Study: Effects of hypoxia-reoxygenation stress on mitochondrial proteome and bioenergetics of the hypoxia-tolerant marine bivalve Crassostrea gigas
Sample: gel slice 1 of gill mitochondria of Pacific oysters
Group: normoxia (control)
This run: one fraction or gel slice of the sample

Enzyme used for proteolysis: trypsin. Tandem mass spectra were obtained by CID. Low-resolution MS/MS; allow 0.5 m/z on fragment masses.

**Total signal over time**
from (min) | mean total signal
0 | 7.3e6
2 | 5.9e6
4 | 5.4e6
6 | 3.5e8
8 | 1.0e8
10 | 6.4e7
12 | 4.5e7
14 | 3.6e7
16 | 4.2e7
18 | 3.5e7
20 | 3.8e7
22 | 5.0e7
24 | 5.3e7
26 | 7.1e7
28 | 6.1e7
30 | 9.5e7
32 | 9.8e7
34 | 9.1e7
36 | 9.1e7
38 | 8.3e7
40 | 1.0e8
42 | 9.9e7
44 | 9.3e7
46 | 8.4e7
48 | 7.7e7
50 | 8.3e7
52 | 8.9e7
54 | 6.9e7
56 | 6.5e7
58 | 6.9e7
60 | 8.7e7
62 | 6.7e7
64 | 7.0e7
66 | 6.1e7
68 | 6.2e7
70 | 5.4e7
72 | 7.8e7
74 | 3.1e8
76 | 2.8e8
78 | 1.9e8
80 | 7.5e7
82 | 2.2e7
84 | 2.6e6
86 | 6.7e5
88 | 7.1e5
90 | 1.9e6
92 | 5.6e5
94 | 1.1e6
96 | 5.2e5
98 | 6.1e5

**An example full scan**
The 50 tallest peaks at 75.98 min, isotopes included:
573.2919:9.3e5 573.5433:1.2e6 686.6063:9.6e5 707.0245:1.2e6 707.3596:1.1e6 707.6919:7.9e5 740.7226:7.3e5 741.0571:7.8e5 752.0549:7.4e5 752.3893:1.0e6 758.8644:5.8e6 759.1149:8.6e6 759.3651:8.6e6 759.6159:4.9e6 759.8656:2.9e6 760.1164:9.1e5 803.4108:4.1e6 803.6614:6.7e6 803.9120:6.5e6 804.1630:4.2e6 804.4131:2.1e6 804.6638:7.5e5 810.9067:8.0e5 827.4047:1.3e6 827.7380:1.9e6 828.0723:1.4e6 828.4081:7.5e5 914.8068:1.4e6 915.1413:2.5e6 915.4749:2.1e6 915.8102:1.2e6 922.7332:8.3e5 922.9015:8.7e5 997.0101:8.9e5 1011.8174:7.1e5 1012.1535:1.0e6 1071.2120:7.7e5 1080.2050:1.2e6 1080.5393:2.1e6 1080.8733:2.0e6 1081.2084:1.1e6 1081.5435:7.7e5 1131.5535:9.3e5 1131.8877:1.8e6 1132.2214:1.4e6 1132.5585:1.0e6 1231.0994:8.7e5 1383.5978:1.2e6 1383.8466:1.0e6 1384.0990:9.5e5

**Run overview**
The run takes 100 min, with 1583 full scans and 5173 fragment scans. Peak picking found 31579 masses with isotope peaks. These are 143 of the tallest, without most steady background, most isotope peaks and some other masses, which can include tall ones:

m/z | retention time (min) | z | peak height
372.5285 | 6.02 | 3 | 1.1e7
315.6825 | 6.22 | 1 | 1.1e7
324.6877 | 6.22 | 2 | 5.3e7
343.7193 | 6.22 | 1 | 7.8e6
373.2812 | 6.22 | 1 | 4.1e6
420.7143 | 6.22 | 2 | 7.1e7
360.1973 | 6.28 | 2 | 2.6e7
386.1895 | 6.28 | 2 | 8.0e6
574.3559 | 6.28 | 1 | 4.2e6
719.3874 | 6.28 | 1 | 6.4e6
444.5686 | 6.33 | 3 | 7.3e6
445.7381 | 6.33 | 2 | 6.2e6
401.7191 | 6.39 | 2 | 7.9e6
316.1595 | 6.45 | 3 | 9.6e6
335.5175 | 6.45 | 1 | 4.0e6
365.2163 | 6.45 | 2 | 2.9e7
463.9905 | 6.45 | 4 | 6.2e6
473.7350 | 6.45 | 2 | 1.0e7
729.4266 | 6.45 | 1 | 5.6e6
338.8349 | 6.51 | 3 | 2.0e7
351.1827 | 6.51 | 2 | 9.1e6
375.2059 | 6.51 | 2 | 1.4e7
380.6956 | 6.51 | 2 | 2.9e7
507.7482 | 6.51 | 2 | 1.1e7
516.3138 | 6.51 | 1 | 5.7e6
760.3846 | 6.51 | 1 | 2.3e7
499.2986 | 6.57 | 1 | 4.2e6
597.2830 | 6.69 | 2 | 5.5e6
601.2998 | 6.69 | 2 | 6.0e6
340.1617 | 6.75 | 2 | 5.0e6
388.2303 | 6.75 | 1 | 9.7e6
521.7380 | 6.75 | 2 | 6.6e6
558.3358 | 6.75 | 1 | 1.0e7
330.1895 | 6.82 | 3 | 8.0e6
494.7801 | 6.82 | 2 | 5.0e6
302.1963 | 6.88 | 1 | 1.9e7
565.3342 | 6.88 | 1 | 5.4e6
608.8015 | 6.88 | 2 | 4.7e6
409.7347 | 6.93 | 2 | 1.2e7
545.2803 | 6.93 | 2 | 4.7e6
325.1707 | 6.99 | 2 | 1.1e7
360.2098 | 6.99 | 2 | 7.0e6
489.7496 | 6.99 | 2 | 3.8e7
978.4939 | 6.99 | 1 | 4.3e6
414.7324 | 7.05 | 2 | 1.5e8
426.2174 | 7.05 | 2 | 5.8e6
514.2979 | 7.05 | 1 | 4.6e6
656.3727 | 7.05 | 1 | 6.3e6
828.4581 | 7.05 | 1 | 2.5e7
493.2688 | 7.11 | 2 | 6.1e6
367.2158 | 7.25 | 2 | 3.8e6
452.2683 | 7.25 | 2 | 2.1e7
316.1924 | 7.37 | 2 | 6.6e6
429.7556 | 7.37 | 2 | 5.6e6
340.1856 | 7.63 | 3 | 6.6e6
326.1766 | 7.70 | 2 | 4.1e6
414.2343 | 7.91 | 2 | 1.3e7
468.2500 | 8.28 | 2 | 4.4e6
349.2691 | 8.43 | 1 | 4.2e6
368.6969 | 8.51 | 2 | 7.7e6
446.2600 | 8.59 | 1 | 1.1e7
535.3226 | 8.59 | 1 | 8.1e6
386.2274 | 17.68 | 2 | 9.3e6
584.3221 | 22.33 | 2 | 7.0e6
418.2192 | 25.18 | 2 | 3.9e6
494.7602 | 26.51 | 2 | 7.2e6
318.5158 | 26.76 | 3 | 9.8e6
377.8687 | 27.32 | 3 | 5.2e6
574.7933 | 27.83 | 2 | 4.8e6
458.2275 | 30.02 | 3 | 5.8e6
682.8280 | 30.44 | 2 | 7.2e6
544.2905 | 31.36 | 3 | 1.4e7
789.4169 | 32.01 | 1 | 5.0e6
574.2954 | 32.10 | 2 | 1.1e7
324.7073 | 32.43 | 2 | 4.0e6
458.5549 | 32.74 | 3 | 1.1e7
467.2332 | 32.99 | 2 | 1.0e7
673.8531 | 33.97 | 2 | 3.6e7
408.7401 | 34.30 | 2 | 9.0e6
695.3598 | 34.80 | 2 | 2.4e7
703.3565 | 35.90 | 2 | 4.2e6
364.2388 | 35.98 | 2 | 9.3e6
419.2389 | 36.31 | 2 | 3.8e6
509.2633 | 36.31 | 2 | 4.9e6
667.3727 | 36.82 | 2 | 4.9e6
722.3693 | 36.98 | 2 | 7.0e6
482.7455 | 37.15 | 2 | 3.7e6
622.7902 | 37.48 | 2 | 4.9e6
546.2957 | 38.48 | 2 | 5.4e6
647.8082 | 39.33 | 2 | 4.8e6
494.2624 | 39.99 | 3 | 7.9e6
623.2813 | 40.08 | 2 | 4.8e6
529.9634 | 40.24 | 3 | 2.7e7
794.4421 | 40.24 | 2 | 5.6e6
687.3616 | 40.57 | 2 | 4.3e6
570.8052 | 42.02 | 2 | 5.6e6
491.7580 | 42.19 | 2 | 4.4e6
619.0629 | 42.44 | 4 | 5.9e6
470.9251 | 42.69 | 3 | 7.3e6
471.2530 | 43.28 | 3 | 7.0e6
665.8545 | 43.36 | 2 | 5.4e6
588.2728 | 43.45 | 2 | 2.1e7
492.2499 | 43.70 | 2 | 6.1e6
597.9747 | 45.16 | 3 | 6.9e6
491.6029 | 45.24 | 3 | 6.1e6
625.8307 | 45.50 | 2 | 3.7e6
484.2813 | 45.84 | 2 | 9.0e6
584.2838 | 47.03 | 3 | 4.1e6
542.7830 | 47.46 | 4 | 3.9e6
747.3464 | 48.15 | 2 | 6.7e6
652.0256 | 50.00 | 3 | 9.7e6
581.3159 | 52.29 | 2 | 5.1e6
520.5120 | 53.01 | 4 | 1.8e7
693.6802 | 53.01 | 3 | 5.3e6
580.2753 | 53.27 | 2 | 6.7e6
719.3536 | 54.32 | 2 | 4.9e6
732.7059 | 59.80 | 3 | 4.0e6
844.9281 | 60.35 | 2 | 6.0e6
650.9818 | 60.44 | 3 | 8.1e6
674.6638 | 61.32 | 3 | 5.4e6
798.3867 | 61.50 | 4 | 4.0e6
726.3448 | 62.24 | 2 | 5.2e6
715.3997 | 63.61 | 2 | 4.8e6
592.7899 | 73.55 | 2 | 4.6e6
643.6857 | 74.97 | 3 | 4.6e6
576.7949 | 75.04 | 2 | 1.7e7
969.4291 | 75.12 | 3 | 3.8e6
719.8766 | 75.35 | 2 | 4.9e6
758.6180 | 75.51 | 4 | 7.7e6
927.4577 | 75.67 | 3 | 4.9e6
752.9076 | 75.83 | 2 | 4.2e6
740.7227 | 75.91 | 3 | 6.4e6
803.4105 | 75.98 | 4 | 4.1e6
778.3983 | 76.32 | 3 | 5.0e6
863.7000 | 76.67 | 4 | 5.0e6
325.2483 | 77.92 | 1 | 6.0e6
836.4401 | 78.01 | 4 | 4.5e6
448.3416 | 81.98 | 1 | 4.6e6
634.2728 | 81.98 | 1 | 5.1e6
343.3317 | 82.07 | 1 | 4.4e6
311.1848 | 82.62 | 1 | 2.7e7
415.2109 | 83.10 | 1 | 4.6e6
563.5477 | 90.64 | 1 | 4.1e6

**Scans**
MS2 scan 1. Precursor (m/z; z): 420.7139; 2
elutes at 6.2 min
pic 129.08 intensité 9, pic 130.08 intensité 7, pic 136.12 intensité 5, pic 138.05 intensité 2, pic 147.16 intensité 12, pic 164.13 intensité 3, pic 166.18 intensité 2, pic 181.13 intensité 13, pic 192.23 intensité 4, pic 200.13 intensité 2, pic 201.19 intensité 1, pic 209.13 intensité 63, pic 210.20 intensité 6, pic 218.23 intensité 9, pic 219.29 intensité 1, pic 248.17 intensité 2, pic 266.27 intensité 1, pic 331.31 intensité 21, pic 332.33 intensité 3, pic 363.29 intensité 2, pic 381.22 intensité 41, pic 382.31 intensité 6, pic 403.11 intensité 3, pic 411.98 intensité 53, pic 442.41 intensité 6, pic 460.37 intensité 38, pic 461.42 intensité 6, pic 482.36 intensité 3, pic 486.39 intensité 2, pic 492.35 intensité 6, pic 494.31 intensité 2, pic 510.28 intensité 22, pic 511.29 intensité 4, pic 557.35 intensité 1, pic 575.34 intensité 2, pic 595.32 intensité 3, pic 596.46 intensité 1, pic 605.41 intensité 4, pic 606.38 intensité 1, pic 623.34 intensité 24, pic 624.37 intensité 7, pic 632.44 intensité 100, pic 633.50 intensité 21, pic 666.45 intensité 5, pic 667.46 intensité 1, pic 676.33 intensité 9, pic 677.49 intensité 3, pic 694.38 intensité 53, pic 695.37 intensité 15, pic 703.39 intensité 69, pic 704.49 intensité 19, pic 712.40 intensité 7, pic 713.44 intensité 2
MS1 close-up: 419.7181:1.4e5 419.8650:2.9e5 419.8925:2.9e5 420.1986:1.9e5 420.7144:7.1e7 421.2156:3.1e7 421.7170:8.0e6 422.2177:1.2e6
Best match: HAGDELAK [99%]
Identified fragments:
147.16: y1+
218.23: y2+
331.31: y3+
460.37: y4+
575.34: y5+
632.44: y6+
703.39: y7+
209.13: b2+
381.22: b4+
510.28: b5+
623.34: b6+
694.38: b7+
129.08: y1-H2O+
200.13: y2-H2O+
442.41: y4-H2O+
557.35: y5-H2O+
248.17: b3-H2O+
363.29: b4-H2O+
605.41: b6-H2O+
676.33: b7-H2O+
181.13: a2+
595.32: a6+
411.98: parent-H2O++
382.31: b4+ isotope
461.42: y4+ isotope
511.29: b5+ isotope
606.38: b6-H2O+ isotope
624.37: b6+ isotope
633.50: y6+ isotope
677.49: b7-H2O+ isotope
695.37: b7+ isotope
704.49: y7+ isotope

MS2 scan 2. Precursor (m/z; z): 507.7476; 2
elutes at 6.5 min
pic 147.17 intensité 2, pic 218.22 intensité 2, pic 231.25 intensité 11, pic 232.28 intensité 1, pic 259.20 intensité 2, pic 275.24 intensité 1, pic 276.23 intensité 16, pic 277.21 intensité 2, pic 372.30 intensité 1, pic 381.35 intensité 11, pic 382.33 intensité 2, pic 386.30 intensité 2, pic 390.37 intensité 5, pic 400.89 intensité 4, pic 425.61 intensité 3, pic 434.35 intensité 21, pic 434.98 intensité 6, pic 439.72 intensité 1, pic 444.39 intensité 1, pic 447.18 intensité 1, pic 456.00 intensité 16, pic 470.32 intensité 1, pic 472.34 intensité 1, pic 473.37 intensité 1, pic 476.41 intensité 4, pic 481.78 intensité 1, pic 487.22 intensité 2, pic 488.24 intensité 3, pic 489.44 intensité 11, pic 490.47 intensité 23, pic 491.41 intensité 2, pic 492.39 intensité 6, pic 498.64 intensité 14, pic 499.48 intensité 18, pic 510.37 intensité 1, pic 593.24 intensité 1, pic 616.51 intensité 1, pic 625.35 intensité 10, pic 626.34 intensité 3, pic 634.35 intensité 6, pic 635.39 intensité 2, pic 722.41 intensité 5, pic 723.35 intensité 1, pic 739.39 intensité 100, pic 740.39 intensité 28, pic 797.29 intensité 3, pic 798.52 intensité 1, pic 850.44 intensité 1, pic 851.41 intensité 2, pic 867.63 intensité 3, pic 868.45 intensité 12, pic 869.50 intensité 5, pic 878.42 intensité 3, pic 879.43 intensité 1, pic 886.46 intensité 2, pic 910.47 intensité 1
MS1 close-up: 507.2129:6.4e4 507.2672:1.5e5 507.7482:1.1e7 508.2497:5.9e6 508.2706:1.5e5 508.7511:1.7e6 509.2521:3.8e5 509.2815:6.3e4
Best match: FKNDEYAK [99%]
Identified fragments:
218.22: y2+
381.35: y3+
625.35: y5+
739.39: y6+
434.35: y7++
276.23: b2+
390.37: b3+
634.35: b5+
797.29: b6+
868.45: b7+
492.39: y4-H2O+
722.41: y6-NH3+
259.20: b2-NH3+
488.24: b4-NH3+
498.64: parent-H2O++
382.33: y3+ isotope
626.34: y5+ isotope
635.39: b5+ isotope
723.35: y6-NH3+ isotope
740.39: y6+ isotope
869.50: b7+ isotope

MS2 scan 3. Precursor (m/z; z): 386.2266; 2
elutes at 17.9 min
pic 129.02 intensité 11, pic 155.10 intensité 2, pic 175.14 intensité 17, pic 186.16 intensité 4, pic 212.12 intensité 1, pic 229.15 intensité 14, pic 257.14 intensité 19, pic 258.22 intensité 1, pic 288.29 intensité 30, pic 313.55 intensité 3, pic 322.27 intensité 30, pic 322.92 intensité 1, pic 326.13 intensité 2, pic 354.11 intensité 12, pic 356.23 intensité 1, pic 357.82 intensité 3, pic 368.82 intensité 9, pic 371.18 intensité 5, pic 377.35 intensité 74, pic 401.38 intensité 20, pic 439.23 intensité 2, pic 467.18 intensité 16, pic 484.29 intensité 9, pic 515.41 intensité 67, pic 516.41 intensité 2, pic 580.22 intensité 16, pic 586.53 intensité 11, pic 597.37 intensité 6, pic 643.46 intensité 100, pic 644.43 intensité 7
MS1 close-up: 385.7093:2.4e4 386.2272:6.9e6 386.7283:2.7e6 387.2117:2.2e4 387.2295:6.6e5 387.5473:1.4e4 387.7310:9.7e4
Best match: GAGANILR [99%]
Identified fragments:
175.14: y1+
288.29: y2+
401.38: y3+
515.41: y4+
586.53: y5+
643.46: y6+
322.27: y6++
357.82: y7++
129.02: b2+
186.16: b3+
257.14: b4+
371.18: b5+
484.29: b6+
597.37: b7+
354.11: b5-NH3+
229.15: a4+
377.35: parent-H2O++
516.41: y4+ isotope
644.43: y6+ isotope

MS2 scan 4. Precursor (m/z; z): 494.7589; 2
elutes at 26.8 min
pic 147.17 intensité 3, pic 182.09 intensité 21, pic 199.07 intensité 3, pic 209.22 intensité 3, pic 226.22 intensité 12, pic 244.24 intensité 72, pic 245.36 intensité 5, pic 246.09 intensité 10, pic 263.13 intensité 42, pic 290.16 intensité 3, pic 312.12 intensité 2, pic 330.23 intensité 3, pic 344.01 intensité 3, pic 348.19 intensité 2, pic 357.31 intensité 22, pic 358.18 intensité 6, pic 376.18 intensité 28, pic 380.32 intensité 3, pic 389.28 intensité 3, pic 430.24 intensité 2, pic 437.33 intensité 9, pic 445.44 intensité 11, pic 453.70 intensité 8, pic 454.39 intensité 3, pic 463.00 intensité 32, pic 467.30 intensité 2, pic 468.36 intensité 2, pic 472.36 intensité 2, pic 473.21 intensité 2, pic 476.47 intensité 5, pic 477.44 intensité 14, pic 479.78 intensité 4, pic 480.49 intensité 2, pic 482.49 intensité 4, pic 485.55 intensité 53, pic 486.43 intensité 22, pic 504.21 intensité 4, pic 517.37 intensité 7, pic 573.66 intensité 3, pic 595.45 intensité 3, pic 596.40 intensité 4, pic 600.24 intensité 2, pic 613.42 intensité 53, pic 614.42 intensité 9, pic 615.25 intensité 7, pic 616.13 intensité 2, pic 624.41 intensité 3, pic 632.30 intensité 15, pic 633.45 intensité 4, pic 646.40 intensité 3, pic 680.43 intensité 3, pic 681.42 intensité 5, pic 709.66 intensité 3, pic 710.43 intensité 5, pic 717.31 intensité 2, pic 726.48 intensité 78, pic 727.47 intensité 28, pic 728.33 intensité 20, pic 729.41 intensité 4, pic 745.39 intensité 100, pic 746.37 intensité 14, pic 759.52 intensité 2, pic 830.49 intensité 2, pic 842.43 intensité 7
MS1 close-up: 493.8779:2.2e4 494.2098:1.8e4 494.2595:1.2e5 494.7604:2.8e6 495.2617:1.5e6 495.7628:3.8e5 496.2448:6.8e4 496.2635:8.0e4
Best match: DM(+15.99)IQQLPK [99%]
Identified fragments:
147.17: y1+
244.24: y2+
357.31: y3+
613.42: y5+
726.48: y6+
437.33: y7++
263.13: b2+
376.18: b3+
504.21: b4+
632.30: b5+
745.39: b6+
842.43: b7+
226.22: y2-H2O+
595.45: y5-H2O+
596.40: y5-NH3+
246.09: b2-NH3+
348.19: a3+
485.55: parent-H2O++
614.42: y5+ isotope
633.45: b5+ isotope
727.47: y6+ isotope
746.37: b6+ isotope

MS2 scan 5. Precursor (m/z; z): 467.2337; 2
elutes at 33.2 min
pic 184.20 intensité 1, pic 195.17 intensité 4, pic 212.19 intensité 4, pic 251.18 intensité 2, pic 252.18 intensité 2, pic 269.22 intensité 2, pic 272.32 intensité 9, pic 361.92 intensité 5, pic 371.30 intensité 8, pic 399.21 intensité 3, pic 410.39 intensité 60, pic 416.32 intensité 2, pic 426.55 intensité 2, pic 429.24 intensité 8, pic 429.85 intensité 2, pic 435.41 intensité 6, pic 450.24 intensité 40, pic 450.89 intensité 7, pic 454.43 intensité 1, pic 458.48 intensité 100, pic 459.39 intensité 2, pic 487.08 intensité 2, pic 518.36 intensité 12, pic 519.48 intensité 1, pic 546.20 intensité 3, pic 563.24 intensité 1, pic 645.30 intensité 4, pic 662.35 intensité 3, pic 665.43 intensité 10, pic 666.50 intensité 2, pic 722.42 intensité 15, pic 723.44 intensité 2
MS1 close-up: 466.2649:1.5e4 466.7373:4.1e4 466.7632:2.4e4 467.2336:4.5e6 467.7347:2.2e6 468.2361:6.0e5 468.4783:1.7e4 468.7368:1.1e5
Best match: NPGFM(+15.99)VPR [99%]
Identified fragments:
272.32: y2+
371.30: y3+
518.36: y4+
665.43: y5+
722.42: y6+
361.92: y6++
410.39: y7++
212.19: b2+
269.22: b3+
416.32: b4+
662.35: b6+
195.17: b2-NH3+
251.18: b3-H2O+
252.18: b3-NH3+
399.21: b4-NH3+
546.20: b5-NH3+
645.30: b6-NH3+
184.20: a2+
458.48: parent-H2O++
519.48: y4+ isotope
666.50: y5+ isotope
723.44: y6+ isotope

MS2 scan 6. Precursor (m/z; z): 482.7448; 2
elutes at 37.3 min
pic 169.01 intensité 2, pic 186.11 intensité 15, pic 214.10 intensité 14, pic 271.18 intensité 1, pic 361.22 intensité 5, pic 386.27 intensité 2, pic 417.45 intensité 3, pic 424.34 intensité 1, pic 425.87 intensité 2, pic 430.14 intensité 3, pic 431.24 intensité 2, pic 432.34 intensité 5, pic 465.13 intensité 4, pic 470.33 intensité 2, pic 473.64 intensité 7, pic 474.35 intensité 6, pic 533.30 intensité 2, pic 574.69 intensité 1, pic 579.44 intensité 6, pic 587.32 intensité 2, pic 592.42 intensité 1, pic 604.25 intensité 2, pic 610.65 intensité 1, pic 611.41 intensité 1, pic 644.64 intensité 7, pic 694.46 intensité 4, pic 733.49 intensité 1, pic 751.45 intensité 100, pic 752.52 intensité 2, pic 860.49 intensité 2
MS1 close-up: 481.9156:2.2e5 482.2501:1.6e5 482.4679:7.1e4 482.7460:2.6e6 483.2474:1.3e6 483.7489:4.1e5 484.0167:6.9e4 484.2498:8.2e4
Best match: NVGDFASVR [99%]
Identified fragments:
361.22: y3+
432.34: y4+
579.44: y5+
694.46: y6+
751.45: y7+
425.87: y8++
214.10: b2+
271.18: b3+
386.27: b4+
533.30: b5+
186.11: a2+
752.52: y7+ isotope

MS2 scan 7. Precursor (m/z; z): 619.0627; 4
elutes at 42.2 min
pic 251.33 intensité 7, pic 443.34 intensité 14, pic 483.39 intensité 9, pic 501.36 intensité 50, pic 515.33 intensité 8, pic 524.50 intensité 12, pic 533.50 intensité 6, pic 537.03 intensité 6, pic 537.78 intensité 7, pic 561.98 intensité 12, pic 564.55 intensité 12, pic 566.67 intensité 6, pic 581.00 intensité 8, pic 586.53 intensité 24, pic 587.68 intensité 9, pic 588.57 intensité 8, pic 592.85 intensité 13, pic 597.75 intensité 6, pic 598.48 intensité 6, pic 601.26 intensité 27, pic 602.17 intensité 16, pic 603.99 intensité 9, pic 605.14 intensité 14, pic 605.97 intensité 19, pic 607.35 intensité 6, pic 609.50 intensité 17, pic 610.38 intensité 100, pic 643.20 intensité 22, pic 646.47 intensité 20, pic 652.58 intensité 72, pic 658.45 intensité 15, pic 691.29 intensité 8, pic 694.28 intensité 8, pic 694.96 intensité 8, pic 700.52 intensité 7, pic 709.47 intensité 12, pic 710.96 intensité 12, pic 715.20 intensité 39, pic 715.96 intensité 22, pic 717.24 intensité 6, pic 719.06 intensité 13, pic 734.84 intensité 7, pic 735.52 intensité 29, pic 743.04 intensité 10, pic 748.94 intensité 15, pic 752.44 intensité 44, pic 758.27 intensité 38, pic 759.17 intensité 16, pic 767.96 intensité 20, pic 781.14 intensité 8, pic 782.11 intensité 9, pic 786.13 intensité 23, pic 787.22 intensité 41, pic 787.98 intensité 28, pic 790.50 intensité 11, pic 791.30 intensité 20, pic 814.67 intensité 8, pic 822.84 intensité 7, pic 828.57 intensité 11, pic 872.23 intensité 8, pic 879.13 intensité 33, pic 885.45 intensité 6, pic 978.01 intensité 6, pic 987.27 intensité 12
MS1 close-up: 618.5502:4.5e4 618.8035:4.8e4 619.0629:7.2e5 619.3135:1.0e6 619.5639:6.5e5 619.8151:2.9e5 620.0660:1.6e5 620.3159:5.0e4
Best match: VITAHGFKVDNSSLTGESEPQTR [90%]
Identified fragments:
501.36: y4+
251.33: y4++
717.24: y6+
646.47: y12++
735.52: b14++
786.13: b15++
524.50: b15+++
814.67: b16++
879.13: b17++
586.53: b17+++
987.27: b19++
885.45: y8-H2O+
978.01: b19-H2O++

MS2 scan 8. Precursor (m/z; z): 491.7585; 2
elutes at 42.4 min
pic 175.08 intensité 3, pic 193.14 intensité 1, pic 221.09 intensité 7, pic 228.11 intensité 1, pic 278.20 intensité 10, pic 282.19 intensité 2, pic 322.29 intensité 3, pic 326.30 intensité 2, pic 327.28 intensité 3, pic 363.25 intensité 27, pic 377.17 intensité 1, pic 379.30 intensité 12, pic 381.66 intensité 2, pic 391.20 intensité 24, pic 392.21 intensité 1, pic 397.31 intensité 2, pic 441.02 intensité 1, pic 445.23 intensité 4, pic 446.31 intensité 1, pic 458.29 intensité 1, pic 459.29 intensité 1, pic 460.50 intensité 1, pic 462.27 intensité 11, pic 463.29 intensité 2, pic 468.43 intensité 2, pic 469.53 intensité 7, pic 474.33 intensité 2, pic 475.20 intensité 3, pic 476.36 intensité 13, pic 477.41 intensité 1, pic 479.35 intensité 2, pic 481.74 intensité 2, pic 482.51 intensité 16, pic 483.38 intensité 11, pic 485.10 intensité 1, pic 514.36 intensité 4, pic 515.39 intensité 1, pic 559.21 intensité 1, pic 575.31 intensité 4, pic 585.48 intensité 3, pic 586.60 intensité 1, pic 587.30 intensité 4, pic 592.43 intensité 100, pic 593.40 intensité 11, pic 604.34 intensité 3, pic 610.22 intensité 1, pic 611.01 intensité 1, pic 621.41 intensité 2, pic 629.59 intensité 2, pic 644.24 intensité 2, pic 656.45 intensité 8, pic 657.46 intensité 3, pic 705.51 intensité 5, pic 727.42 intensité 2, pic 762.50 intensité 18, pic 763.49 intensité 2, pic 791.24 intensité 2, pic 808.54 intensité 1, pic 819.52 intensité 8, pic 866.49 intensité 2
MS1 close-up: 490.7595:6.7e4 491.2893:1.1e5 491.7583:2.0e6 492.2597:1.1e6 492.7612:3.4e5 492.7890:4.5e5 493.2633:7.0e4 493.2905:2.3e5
Best match: YGGIVNGFR [99%]
Identified fragments:
175.08: y1+
322.29: y2+
379.30: y3+
592.43: y5+
705.51: y6+
762.50: y7+
819.52: y8+
221.09: b2+
278.20: b3+
391.20: b4+
604.34: b6+
476.36: y4-NH3+
575.31: y5-NH3+
587.30: b6-NH3+
363.25: a4+
462.27: a5+
392.21: b4+ isotope
477.41: y4-NH3+ isotope
593.40: y5+ isotope
763.49: y7+ isotope

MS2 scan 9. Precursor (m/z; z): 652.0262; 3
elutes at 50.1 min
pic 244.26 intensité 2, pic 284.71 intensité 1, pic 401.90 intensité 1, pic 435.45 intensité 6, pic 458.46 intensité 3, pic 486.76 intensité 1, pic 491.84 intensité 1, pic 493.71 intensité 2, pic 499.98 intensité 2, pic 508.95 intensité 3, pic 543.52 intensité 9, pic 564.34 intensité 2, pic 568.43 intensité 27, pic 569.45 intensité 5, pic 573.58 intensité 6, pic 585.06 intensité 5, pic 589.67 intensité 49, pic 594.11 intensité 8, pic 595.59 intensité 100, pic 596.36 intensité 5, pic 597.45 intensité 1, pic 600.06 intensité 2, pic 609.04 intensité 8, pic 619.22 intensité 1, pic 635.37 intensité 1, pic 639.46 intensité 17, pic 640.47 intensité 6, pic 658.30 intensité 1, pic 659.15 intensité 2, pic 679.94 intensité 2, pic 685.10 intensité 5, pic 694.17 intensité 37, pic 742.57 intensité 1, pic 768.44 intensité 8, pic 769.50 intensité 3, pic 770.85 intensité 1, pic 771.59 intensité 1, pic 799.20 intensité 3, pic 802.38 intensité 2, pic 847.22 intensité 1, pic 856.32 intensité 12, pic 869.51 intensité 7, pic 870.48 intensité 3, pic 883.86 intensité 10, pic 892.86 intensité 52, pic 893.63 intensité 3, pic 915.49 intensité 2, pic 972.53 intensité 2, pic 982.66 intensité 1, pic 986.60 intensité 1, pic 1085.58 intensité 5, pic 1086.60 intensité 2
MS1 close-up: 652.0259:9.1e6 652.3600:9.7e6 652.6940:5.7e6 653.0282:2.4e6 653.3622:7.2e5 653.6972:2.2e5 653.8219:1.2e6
Best match: VAPEEHPVLLTEAPLNPK [99%]
Identified fragments:
568.43: y5+
639.46: y6+
768.44: y7+
869.51: y8+
435.45: y8++
892.86: y16++
595.59: y16+++
972.53: b9+
1085.58: b10+
543.52: b10++
594.11: b11++
694.17: b13++
799.20: b15++
856.32: b16++
883.86: y16-H2O++ or y16-NH3++
569.45: y5+ isotope
640.47: y6+ isotope
769.50: y7+ isotope
870.48: y8+ isotope
1086.60: b10+ isotope

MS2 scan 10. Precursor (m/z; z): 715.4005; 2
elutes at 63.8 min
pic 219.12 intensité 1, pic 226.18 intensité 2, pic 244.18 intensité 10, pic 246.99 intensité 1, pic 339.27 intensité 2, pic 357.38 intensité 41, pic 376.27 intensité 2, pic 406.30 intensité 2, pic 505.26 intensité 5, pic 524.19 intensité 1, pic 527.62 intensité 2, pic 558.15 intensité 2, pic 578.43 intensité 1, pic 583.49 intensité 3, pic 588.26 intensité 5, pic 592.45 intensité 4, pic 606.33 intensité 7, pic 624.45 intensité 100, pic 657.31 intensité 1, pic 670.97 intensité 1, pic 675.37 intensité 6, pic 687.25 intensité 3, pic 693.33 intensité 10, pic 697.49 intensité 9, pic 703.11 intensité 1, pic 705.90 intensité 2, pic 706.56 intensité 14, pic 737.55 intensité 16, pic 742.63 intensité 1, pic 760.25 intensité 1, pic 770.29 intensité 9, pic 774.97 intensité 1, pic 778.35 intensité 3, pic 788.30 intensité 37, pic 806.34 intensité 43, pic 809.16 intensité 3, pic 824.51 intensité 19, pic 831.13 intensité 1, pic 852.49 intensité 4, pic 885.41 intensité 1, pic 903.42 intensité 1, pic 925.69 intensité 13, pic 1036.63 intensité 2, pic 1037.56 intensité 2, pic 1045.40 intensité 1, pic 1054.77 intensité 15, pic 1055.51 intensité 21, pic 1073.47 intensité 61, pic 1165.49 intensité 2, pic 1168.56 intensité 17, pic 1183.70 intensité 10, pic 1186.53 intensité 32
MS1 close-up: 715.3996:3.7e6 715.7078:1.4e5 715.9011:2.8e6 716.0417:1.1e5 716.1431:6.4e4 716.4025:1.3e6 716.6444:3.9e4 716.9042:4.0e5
Best match: VFEETSLPGILPK [99%]
Identified fragments:
244.18: y2+
357.38: y3+
624.45: y6+
737.55: y7+
824.51: y8+
925.69: y9+
1054.77: y10+
1183.70: y11+
592.45: y11++
505.26: b4+
606.33: b5+
693.33: b6+
806.34: b7+
1073.47: b10+
1186.53: b11+
1036.63: y10-H2O+
583.49: y11-H2O++
588.26: b5-H2O+
675.37: b6-H2O+
1055.51: b10-H2O+
1168.56: b11-H2O+
778.35: a7+
706.56: parent-H2O++

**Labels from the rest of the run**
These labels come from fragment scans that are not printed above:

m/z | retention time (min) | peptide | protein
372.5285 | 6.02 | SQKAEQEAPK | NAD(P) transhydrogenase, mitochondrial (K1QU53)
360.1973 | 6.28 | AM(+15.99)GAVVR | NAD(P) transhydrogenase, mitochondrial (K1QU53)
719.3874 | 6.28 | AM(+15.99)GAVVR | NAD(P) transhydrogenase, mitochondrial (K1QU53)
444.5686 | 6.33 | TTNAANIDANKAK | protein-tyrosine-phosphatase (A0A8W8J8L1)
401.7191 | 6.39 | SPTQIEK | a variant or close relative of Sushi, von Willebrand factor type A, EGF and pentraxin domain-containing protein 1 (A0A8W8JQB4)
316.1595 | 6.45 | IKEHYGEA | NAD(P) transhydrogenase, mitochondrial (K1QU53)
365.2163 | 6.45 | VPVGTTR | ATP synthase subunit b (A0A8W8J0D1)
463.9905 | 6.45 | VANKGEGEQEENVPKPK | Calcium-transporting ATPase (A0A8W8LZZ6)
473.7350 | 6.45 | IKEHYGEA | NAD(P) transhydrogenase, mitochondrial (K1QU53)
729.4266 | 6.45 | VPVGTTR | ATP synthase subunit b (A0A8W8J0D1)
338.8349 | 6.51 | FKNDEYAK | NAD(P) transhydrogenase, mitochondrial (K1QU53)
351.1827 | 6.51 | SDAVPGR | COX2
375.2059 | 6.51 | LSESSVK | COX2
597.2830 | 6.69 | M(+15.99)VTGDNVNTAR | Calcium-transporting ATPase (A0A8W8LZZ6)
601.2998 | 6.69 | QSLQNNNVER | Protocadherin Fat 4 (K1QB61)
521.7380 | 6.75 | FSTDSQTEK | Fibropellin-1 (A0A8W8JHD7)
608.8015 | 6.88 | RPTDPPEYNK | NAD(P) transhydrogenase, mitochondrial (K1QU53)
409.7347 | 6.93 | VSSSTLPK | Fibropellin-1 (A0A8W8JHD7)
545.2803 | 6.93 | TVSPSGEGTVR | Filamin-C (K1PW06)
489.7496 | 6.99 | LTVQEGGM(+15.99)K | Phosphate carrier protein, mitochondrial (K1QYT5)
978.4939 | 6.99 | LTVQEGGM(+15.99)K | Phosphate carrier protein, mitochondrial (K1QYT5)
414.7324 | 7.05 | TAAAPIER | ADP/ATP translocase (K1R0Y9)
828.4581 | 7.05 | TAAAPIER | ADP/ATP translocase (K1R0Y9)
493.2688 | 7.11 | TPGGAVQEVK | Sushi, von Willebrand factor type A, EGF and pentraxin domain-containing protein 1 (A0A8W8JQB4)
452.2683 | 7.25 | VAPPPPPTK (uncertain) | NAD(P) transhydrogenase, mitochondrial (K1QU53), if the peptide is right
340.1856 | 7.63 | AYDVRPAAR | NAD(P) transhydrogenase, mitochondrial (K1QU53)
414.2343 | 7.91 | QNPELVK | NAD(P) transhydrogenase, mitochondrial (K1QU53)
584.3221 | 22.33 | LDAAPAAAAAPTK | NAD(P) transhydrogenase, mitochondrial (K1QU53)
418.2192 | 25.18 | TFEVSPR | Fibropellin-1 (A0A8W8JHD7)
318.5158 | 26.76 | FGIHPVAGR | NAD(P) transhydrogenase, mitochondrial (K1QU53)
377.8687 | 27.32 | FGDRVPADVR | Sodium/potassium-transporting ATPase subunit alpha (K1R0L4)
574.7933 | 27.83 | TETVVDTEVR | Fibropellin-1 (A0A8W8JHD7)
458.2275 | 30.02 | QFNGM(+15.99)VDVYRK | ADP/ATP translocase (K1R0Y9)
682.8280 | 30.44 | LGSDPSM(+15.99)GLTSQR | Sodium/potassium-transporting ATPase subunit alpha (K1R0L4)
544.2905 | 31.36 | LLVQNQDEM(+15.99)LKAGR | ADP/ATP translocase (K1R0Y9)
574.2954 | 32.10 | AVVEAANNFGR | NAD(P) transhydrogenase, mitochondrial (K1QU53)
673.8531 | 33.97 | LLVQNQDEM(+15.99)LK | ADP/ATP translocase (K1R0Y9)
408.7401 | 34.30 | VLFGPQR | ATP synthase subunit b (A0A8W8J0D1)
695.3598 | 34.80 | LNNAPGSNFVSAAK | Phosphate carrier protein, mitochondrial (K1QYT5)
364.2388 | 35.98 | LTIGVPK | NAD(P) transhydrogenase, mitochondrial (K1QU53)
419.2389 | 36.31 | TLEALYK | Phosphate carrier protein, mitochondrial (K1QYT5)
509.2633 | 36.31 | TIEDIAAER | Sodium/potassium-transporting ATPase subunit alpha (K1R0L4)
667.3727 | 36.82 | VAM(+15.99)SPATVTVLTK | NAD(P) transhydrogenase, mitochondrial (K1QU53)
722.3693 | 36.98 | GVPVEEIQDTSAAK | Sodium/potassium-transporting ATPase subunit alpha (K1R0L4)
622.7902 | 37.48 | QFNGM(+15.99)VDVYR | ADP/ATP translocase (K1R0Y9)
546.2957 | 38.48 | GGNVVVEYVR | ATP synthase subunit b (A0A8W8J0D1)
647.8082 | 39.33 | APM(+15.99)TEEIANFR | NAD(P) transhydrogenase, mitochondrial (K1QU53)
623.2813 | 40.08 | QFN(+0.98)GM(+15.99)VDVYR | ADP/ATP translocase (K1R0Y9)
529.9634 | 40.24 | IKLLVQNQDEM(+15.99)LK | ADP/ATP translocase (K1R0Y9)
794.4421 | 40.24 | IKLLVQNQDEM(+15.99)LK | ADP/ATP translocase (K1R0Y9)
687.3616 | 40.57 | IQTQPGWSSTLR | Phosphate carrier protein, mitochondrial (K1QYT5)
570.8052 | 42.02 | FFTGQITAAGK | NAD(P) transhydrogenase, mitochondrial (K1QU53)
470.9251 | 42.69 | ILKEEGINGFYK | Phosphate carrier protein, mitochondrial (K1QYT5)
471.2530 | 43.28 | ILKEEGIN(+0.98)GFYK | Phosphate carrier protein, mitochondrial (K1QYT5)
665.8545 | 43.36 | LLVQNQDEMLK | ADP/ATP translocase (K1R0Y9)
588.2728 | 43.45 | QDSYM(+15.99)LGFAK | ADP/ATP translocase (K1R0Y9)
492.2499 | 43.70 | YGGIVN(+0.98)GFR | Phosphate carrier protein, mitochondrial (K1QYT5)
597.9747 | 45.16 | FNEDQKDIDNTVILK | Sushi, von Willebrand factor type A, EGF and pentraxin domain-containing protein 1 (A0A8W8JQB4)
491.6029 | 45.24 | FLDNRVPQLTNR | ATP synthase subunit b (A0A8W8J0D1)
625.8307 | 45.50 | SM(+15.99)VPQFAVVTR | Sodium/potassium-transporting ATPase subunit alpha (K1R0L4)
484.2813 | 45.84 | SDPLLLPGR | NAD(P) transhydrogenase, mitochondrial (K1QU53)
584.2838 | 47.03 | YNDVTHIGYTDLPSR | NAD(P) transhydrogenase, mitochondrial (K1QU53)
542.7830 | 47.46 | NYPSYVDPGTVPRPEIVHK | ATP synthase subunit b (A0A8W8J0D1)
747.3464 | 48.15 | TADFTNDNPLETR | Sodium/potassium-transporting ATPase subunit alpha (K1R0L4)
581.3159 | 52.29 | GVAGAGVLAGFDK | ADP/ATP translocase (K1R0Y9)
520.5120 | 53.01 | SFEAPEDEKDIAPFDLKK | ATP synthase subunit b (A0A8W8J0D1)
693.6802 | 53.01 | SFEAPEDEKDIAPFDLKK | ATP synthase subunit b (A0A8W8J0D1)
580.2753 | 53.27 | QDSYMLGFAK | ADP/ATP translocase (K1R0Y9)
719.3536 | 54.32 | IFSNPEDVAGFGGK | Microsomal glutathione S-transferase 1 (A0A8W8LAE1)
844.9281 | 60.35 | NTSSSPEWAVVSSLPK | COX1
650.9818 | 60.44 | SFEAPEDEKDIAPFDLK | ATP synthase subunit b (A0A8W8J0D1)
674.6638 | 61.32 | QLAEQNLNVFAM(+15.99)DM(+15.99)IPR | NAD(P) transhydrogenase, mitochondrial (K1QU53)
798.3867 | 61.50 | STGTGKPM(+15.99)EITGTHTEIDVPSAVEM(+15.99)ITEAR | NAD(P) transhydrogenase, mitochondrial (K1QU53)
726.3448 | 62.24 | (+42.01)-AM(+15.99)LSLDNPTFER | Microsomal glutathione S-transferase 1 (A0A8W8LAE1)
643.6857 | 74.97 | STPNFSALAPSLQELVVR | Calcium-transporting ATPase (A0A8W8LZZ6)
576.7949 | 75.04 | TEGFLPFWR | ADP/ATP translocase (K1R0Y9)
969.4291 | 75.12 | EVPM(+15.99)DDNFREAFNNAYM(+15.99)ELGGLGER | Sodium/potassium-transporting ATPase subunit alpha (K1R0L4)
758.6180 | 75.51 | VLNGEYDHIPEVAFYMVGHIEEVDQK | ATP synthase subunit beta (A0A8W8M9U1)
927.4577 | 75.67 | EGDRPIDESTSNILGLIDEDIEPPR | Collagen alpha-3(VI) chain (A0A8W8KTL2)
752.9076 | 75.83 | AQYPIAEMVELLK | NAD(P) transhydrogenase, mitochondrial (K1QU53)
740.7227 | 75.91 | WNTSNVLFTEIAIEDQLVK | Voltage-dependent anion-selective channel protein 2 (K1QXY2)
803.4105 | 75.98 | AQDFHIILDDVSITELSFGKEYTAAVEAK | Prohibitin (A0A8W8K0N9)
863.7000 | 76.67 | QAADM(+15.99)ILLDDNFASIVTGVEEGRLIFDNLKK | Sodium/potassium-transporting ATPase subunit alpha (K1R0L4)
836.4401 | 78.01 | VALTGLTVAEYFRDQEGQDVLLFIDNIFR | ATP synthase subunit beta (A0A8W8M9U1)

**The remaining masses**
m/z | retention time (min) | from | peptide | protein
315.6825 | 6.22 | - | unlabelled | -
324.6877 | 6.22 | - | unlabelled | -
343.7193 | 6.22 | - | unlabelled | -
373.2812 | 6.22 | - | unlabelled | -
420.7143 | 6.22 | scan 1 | HAGDELAK | COX1
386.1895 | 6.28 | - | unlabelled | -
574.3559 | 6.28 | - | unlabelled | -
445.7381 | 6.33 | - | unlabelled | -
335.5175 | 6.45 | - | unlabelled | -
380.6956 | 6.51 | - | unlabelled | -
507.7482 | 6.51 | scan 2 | FKNDEYAK | NAD(P) transhydrogenase, mitochondrial (K1QU53)
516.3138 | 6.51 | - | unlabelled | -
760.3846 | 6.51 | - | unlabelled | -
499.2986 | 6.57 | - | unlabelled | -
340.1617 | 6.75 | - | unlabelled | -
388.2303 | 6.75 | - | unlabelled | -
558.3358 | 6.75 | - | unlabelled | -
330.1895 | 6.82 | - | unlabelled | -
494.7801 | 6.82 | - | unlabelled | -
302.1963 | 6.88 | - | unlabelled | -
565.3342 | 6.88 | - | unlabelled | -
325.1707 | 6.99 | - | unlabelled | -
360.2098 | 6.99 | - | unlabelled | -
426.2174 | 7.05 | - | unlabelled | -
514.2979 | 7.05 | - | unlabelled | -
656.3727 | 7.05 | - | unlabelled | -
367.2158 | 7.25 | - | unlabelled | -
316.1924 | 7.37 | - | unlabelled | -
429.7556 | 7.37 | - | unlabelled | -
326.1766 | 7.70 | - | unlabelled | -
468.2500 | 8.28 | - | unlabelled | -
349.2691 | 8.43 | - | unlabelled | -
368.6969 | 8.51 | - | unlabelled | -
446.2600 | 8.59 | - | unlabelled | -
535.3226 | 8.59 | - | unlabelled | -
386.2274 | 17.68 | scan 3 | GAGANILR | ADP/ATP translocase (K1R0Y9)
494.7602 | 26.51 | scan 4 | DM(+15.99)IQQLPK | ATP synthase subunit b (A0A8W8J0D1)
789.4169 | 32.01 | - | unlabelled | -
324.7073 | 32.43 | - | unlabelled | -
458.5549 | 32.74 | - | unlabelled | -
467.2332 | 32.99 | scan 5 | NPGFM(+15.99)VPR | Uncharacterized protein (A0A8W8IAP3)
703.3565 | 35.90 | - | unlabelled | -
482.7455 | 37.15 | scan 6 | NVGDFASVR | Fibropellin-1 (A0A8W8JHD7)
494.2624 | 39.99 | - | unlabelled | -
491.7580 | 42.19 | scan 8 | YGGIVNGFR | Phosphate carrier protein, mitochondrial (K1QYT5)
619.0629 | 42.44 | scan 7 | VITAHGFKVDNSSLTGESEPQTR | Sodium/potassium-transporting ATPase subunit alpha (K1R0L4)
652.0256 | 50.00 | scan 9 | VAPEEHPVLLTEAPLNPK | Actin (O17320)
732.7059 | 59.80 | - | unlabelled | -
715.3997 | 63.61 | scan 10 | VFEETSLPGILPK | Sushi, von Willebrand factor type A, EGF and pentraxin domain-containing protein 1 (A0A8W8JQB4)
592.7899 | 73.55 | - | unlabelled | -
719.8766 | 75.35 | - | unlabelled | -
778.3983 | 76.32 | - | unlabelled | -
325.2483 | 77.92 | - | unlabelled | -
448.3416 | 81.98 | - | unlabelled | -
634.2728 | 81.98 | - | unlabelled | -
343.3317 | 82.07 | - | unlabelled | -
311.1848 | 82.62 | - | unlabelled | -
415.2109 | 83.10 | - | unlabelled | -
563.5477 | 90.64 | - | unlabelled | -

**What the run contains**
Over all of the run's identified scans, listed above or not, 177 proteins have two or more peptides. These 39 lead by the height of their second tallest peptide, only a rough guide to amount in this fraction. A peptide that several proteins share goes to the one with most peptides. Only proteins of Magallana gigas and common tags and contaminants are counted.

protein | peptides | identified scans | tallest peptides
ADP/ATP translocase (CGI_10025401, K1R0Y9, Magallana gigas) | 21 | 94 | 1.5e8 3.6e7 2.7e7
Phosphate carrier protein, mitochondrial (CGI_10012871, K1QYT5, Magallana gigas) | 16 | 43 | 3.8e7 2.4e7 1.3e7
NAD(P) transhydrogenase, mitochondrial (CGI_10012611, K1QU53, Magallana gigas) | 49 | 145 | 2.6e7 2.1e7 2.0e7
ATP synthase subunit b (A0A8W8J0D1, Magallana gigas) | 24 | 77 | 2.9e7 1.8e7 9.0e6
Cytochrome c oxidase subunit 2 (COX2, A0A0G2R561, Magallana gigas) | 3 | 3 | 1.4e7 9.1e6 7.0e5
Sodium/potassium-transporting ATPase subunit alpha (CGI_10005591, K1R0L4, Magallana gigas) | 48 | 113 | 7.2e6 7.0e6 6.7e6
Sushi, von Willebrand factor type A, EGF and pentraxin domain-containing protein 1 (A0A8W8JQB4, Magallana gigas) | 33 | 68 | 7.9e6 6.9e6 6.1e6
Fibropellin-1 (A0A8W8JHD7, Magallana gigas) | 43 | 74 | 1.2e7 6.6e6 4.8e6
Cytochrome c oxidase subunit 1 (COX1, A0A0G2R554, Magallana gigas) | 3 | 6 | 7.1e7 6.0e6 3.7e5
Calcium-transporting ATPase (A0A8W8LZZ6, Magallana gigas) | 38 | 58 | 6.2e6 5.5e6 4.6e6
Microsomal glutathione S-transferase 1 (A0A8W8LAE1, Magallana gigas) | 9 | 17 | 5.2e6 4.9e6 1.7e6
ATP synthase subunit beta (A0A8W8M9U1, Magallana gigas) | 10 | 25 | 7.7e6 4.5e6 2.3e6
Filamin-C (CGI_10003521, K1PW06, Magallana gigas) | 69 | 82 | 4.7e6 3.6e6 3.3e6
Uncharacterized protein (A0A8W8IAP3, Magallana gigas) | 6 | 11 | 1.0e7 3.4e6 1.6e6
ABC-type glutathione-S-conjugate transporter (A0A8W8KS48, Magallana gigas) | 37 | 49 | 3.6e6 3.2e6 2.8e6
Actin (O17320, Magallana gigas) | 22 | 52 | 9.7e6 3.1e6 2.9e6
protein-tyrosine-phosphatase (A0A8W8J8L1, Magallana gigas) | 9 | 12 | 7.3e6 2.9e6 2.6e6
NAD(P)H oxidase (H2O2-forming) (A0A8W8MSM9, Magallana gigas) | 34 | 45 | 6.2e6 2.8e6 2.2e6
Protocadherin Fat 4 (CGI_10011029, K1QB61, Magallana gigas) | 87 | 111 | 6.0e6 2.3e6 2.3e6
Voltage-dependent anion-selective channel protein 2 (CGI_10008722, K1QXY2, Magallana gigas) | 8 | 13 | 6.4e6 2.3e6 1.0e6
Dynein beta chain, ciliary (CGI_10005381, K1PAG1, Magallana gigas) | 38 | 44 | 1.8e6 1.8e6 1.4e6
Calcium-transporting ATPase (A0A8W8KGA5, Magallana gigas) | 19 | 32 | 2.7e6 1.8e6 1.6e6
Ubiquitin-ribosomal protein eS31 fusion protein (J7FBH7, Magallana gigas) | 7 | 19 | 3.0e6 1.8e6 1.5e6
Mechanosensory protein 2 (CGI_10014243, K1Q525, Magallana gigas) | 9 | 14 | 1.9e6 1.8e6 1.5e6
Multidrug resistance protein 1 (A0A8W8MIK6, Magallana gigas) | 13 | 14 | 1.7e6 1.7e6 8.7e5
Cadherin domain-containing protein (A0A8W8I323, Magallana gigas) | 26 | 35 | 1.6e6 1.6e6 1.4e6
SCO-spondin (CGI_10022621, K1RAN3, Magallana gigas) | 18 | 26 | 3.2e6 1.6e6 1.4e6
Solute carrier family 2, facilitated glucose transporter member 1 (CGI_10027842, K1QTP5, Magallana gigas) | 6 | 10 | 1.8e6 1.5e6 1.1e6
Tubulin alpha chain (A0A8W8MF40, Magallana gigas) | 12 | 19 | 1.6e6 1.4e6 1.4e6
Aminopeptidase N (A0A8W8MFB7, Magallana gigas) | 54 | 65 | 2.1e6 1.3e6 1.3e6
Tubulin beta chain (Q5NT88, Magallana gigas) | 13 | 22 | 1.9e6 1.3e6 9.8e5
NADH:ubiquinone reductase (H(+)-translocating) (Q9T7K4, Magallana gigas) | 4 | 9 | 3.1e6 1.3e6 2.4e5
Elongation factor 1-alpha (EF1-alpha, Q75W48, Magallana gigas) | 8 | 14 | 2.4e6 1.2e6 7.7e5
Dolichyl-diphosphooligosaccharide--protein glycosyltransferase subunit STT3A (A0A8W8NHW1, Magallana gigas) | 9 | 12 | 1.2e6 1.2e6 1.1e6
NAD(P)H oxidase (H2O2-forming) (A0A8W8I9Z0, Magallana gigas) | 17 | 22 | 1.2e6 1.1e6 9.7e5
aldehyde dehydrogenase (NAD(+)) (CGI_10012671, K1QNT7, Magallana gigas) | 15 | 22 | 1.3e6 1.1e6 8.5e5
Alpha-aminoadipic semialdehyde synthase, mitochondrial (CGI_10022642, K1Q1Q9, Magallana gigas) | 14 | 14 | 2.5e6 1.1e6 9.3e5
Transmembrane 9 superfamily member (A0A8W8J331, Magallana gigas) | 10 | 10 | 1.1e6 1.1e6 5.9e5
Large ribosomal subunit protein uL18 (CGI_10027192, K1RPF7, Magallana gigas) | 5 | 7 | 1.7e6 1.1e6 6.2e5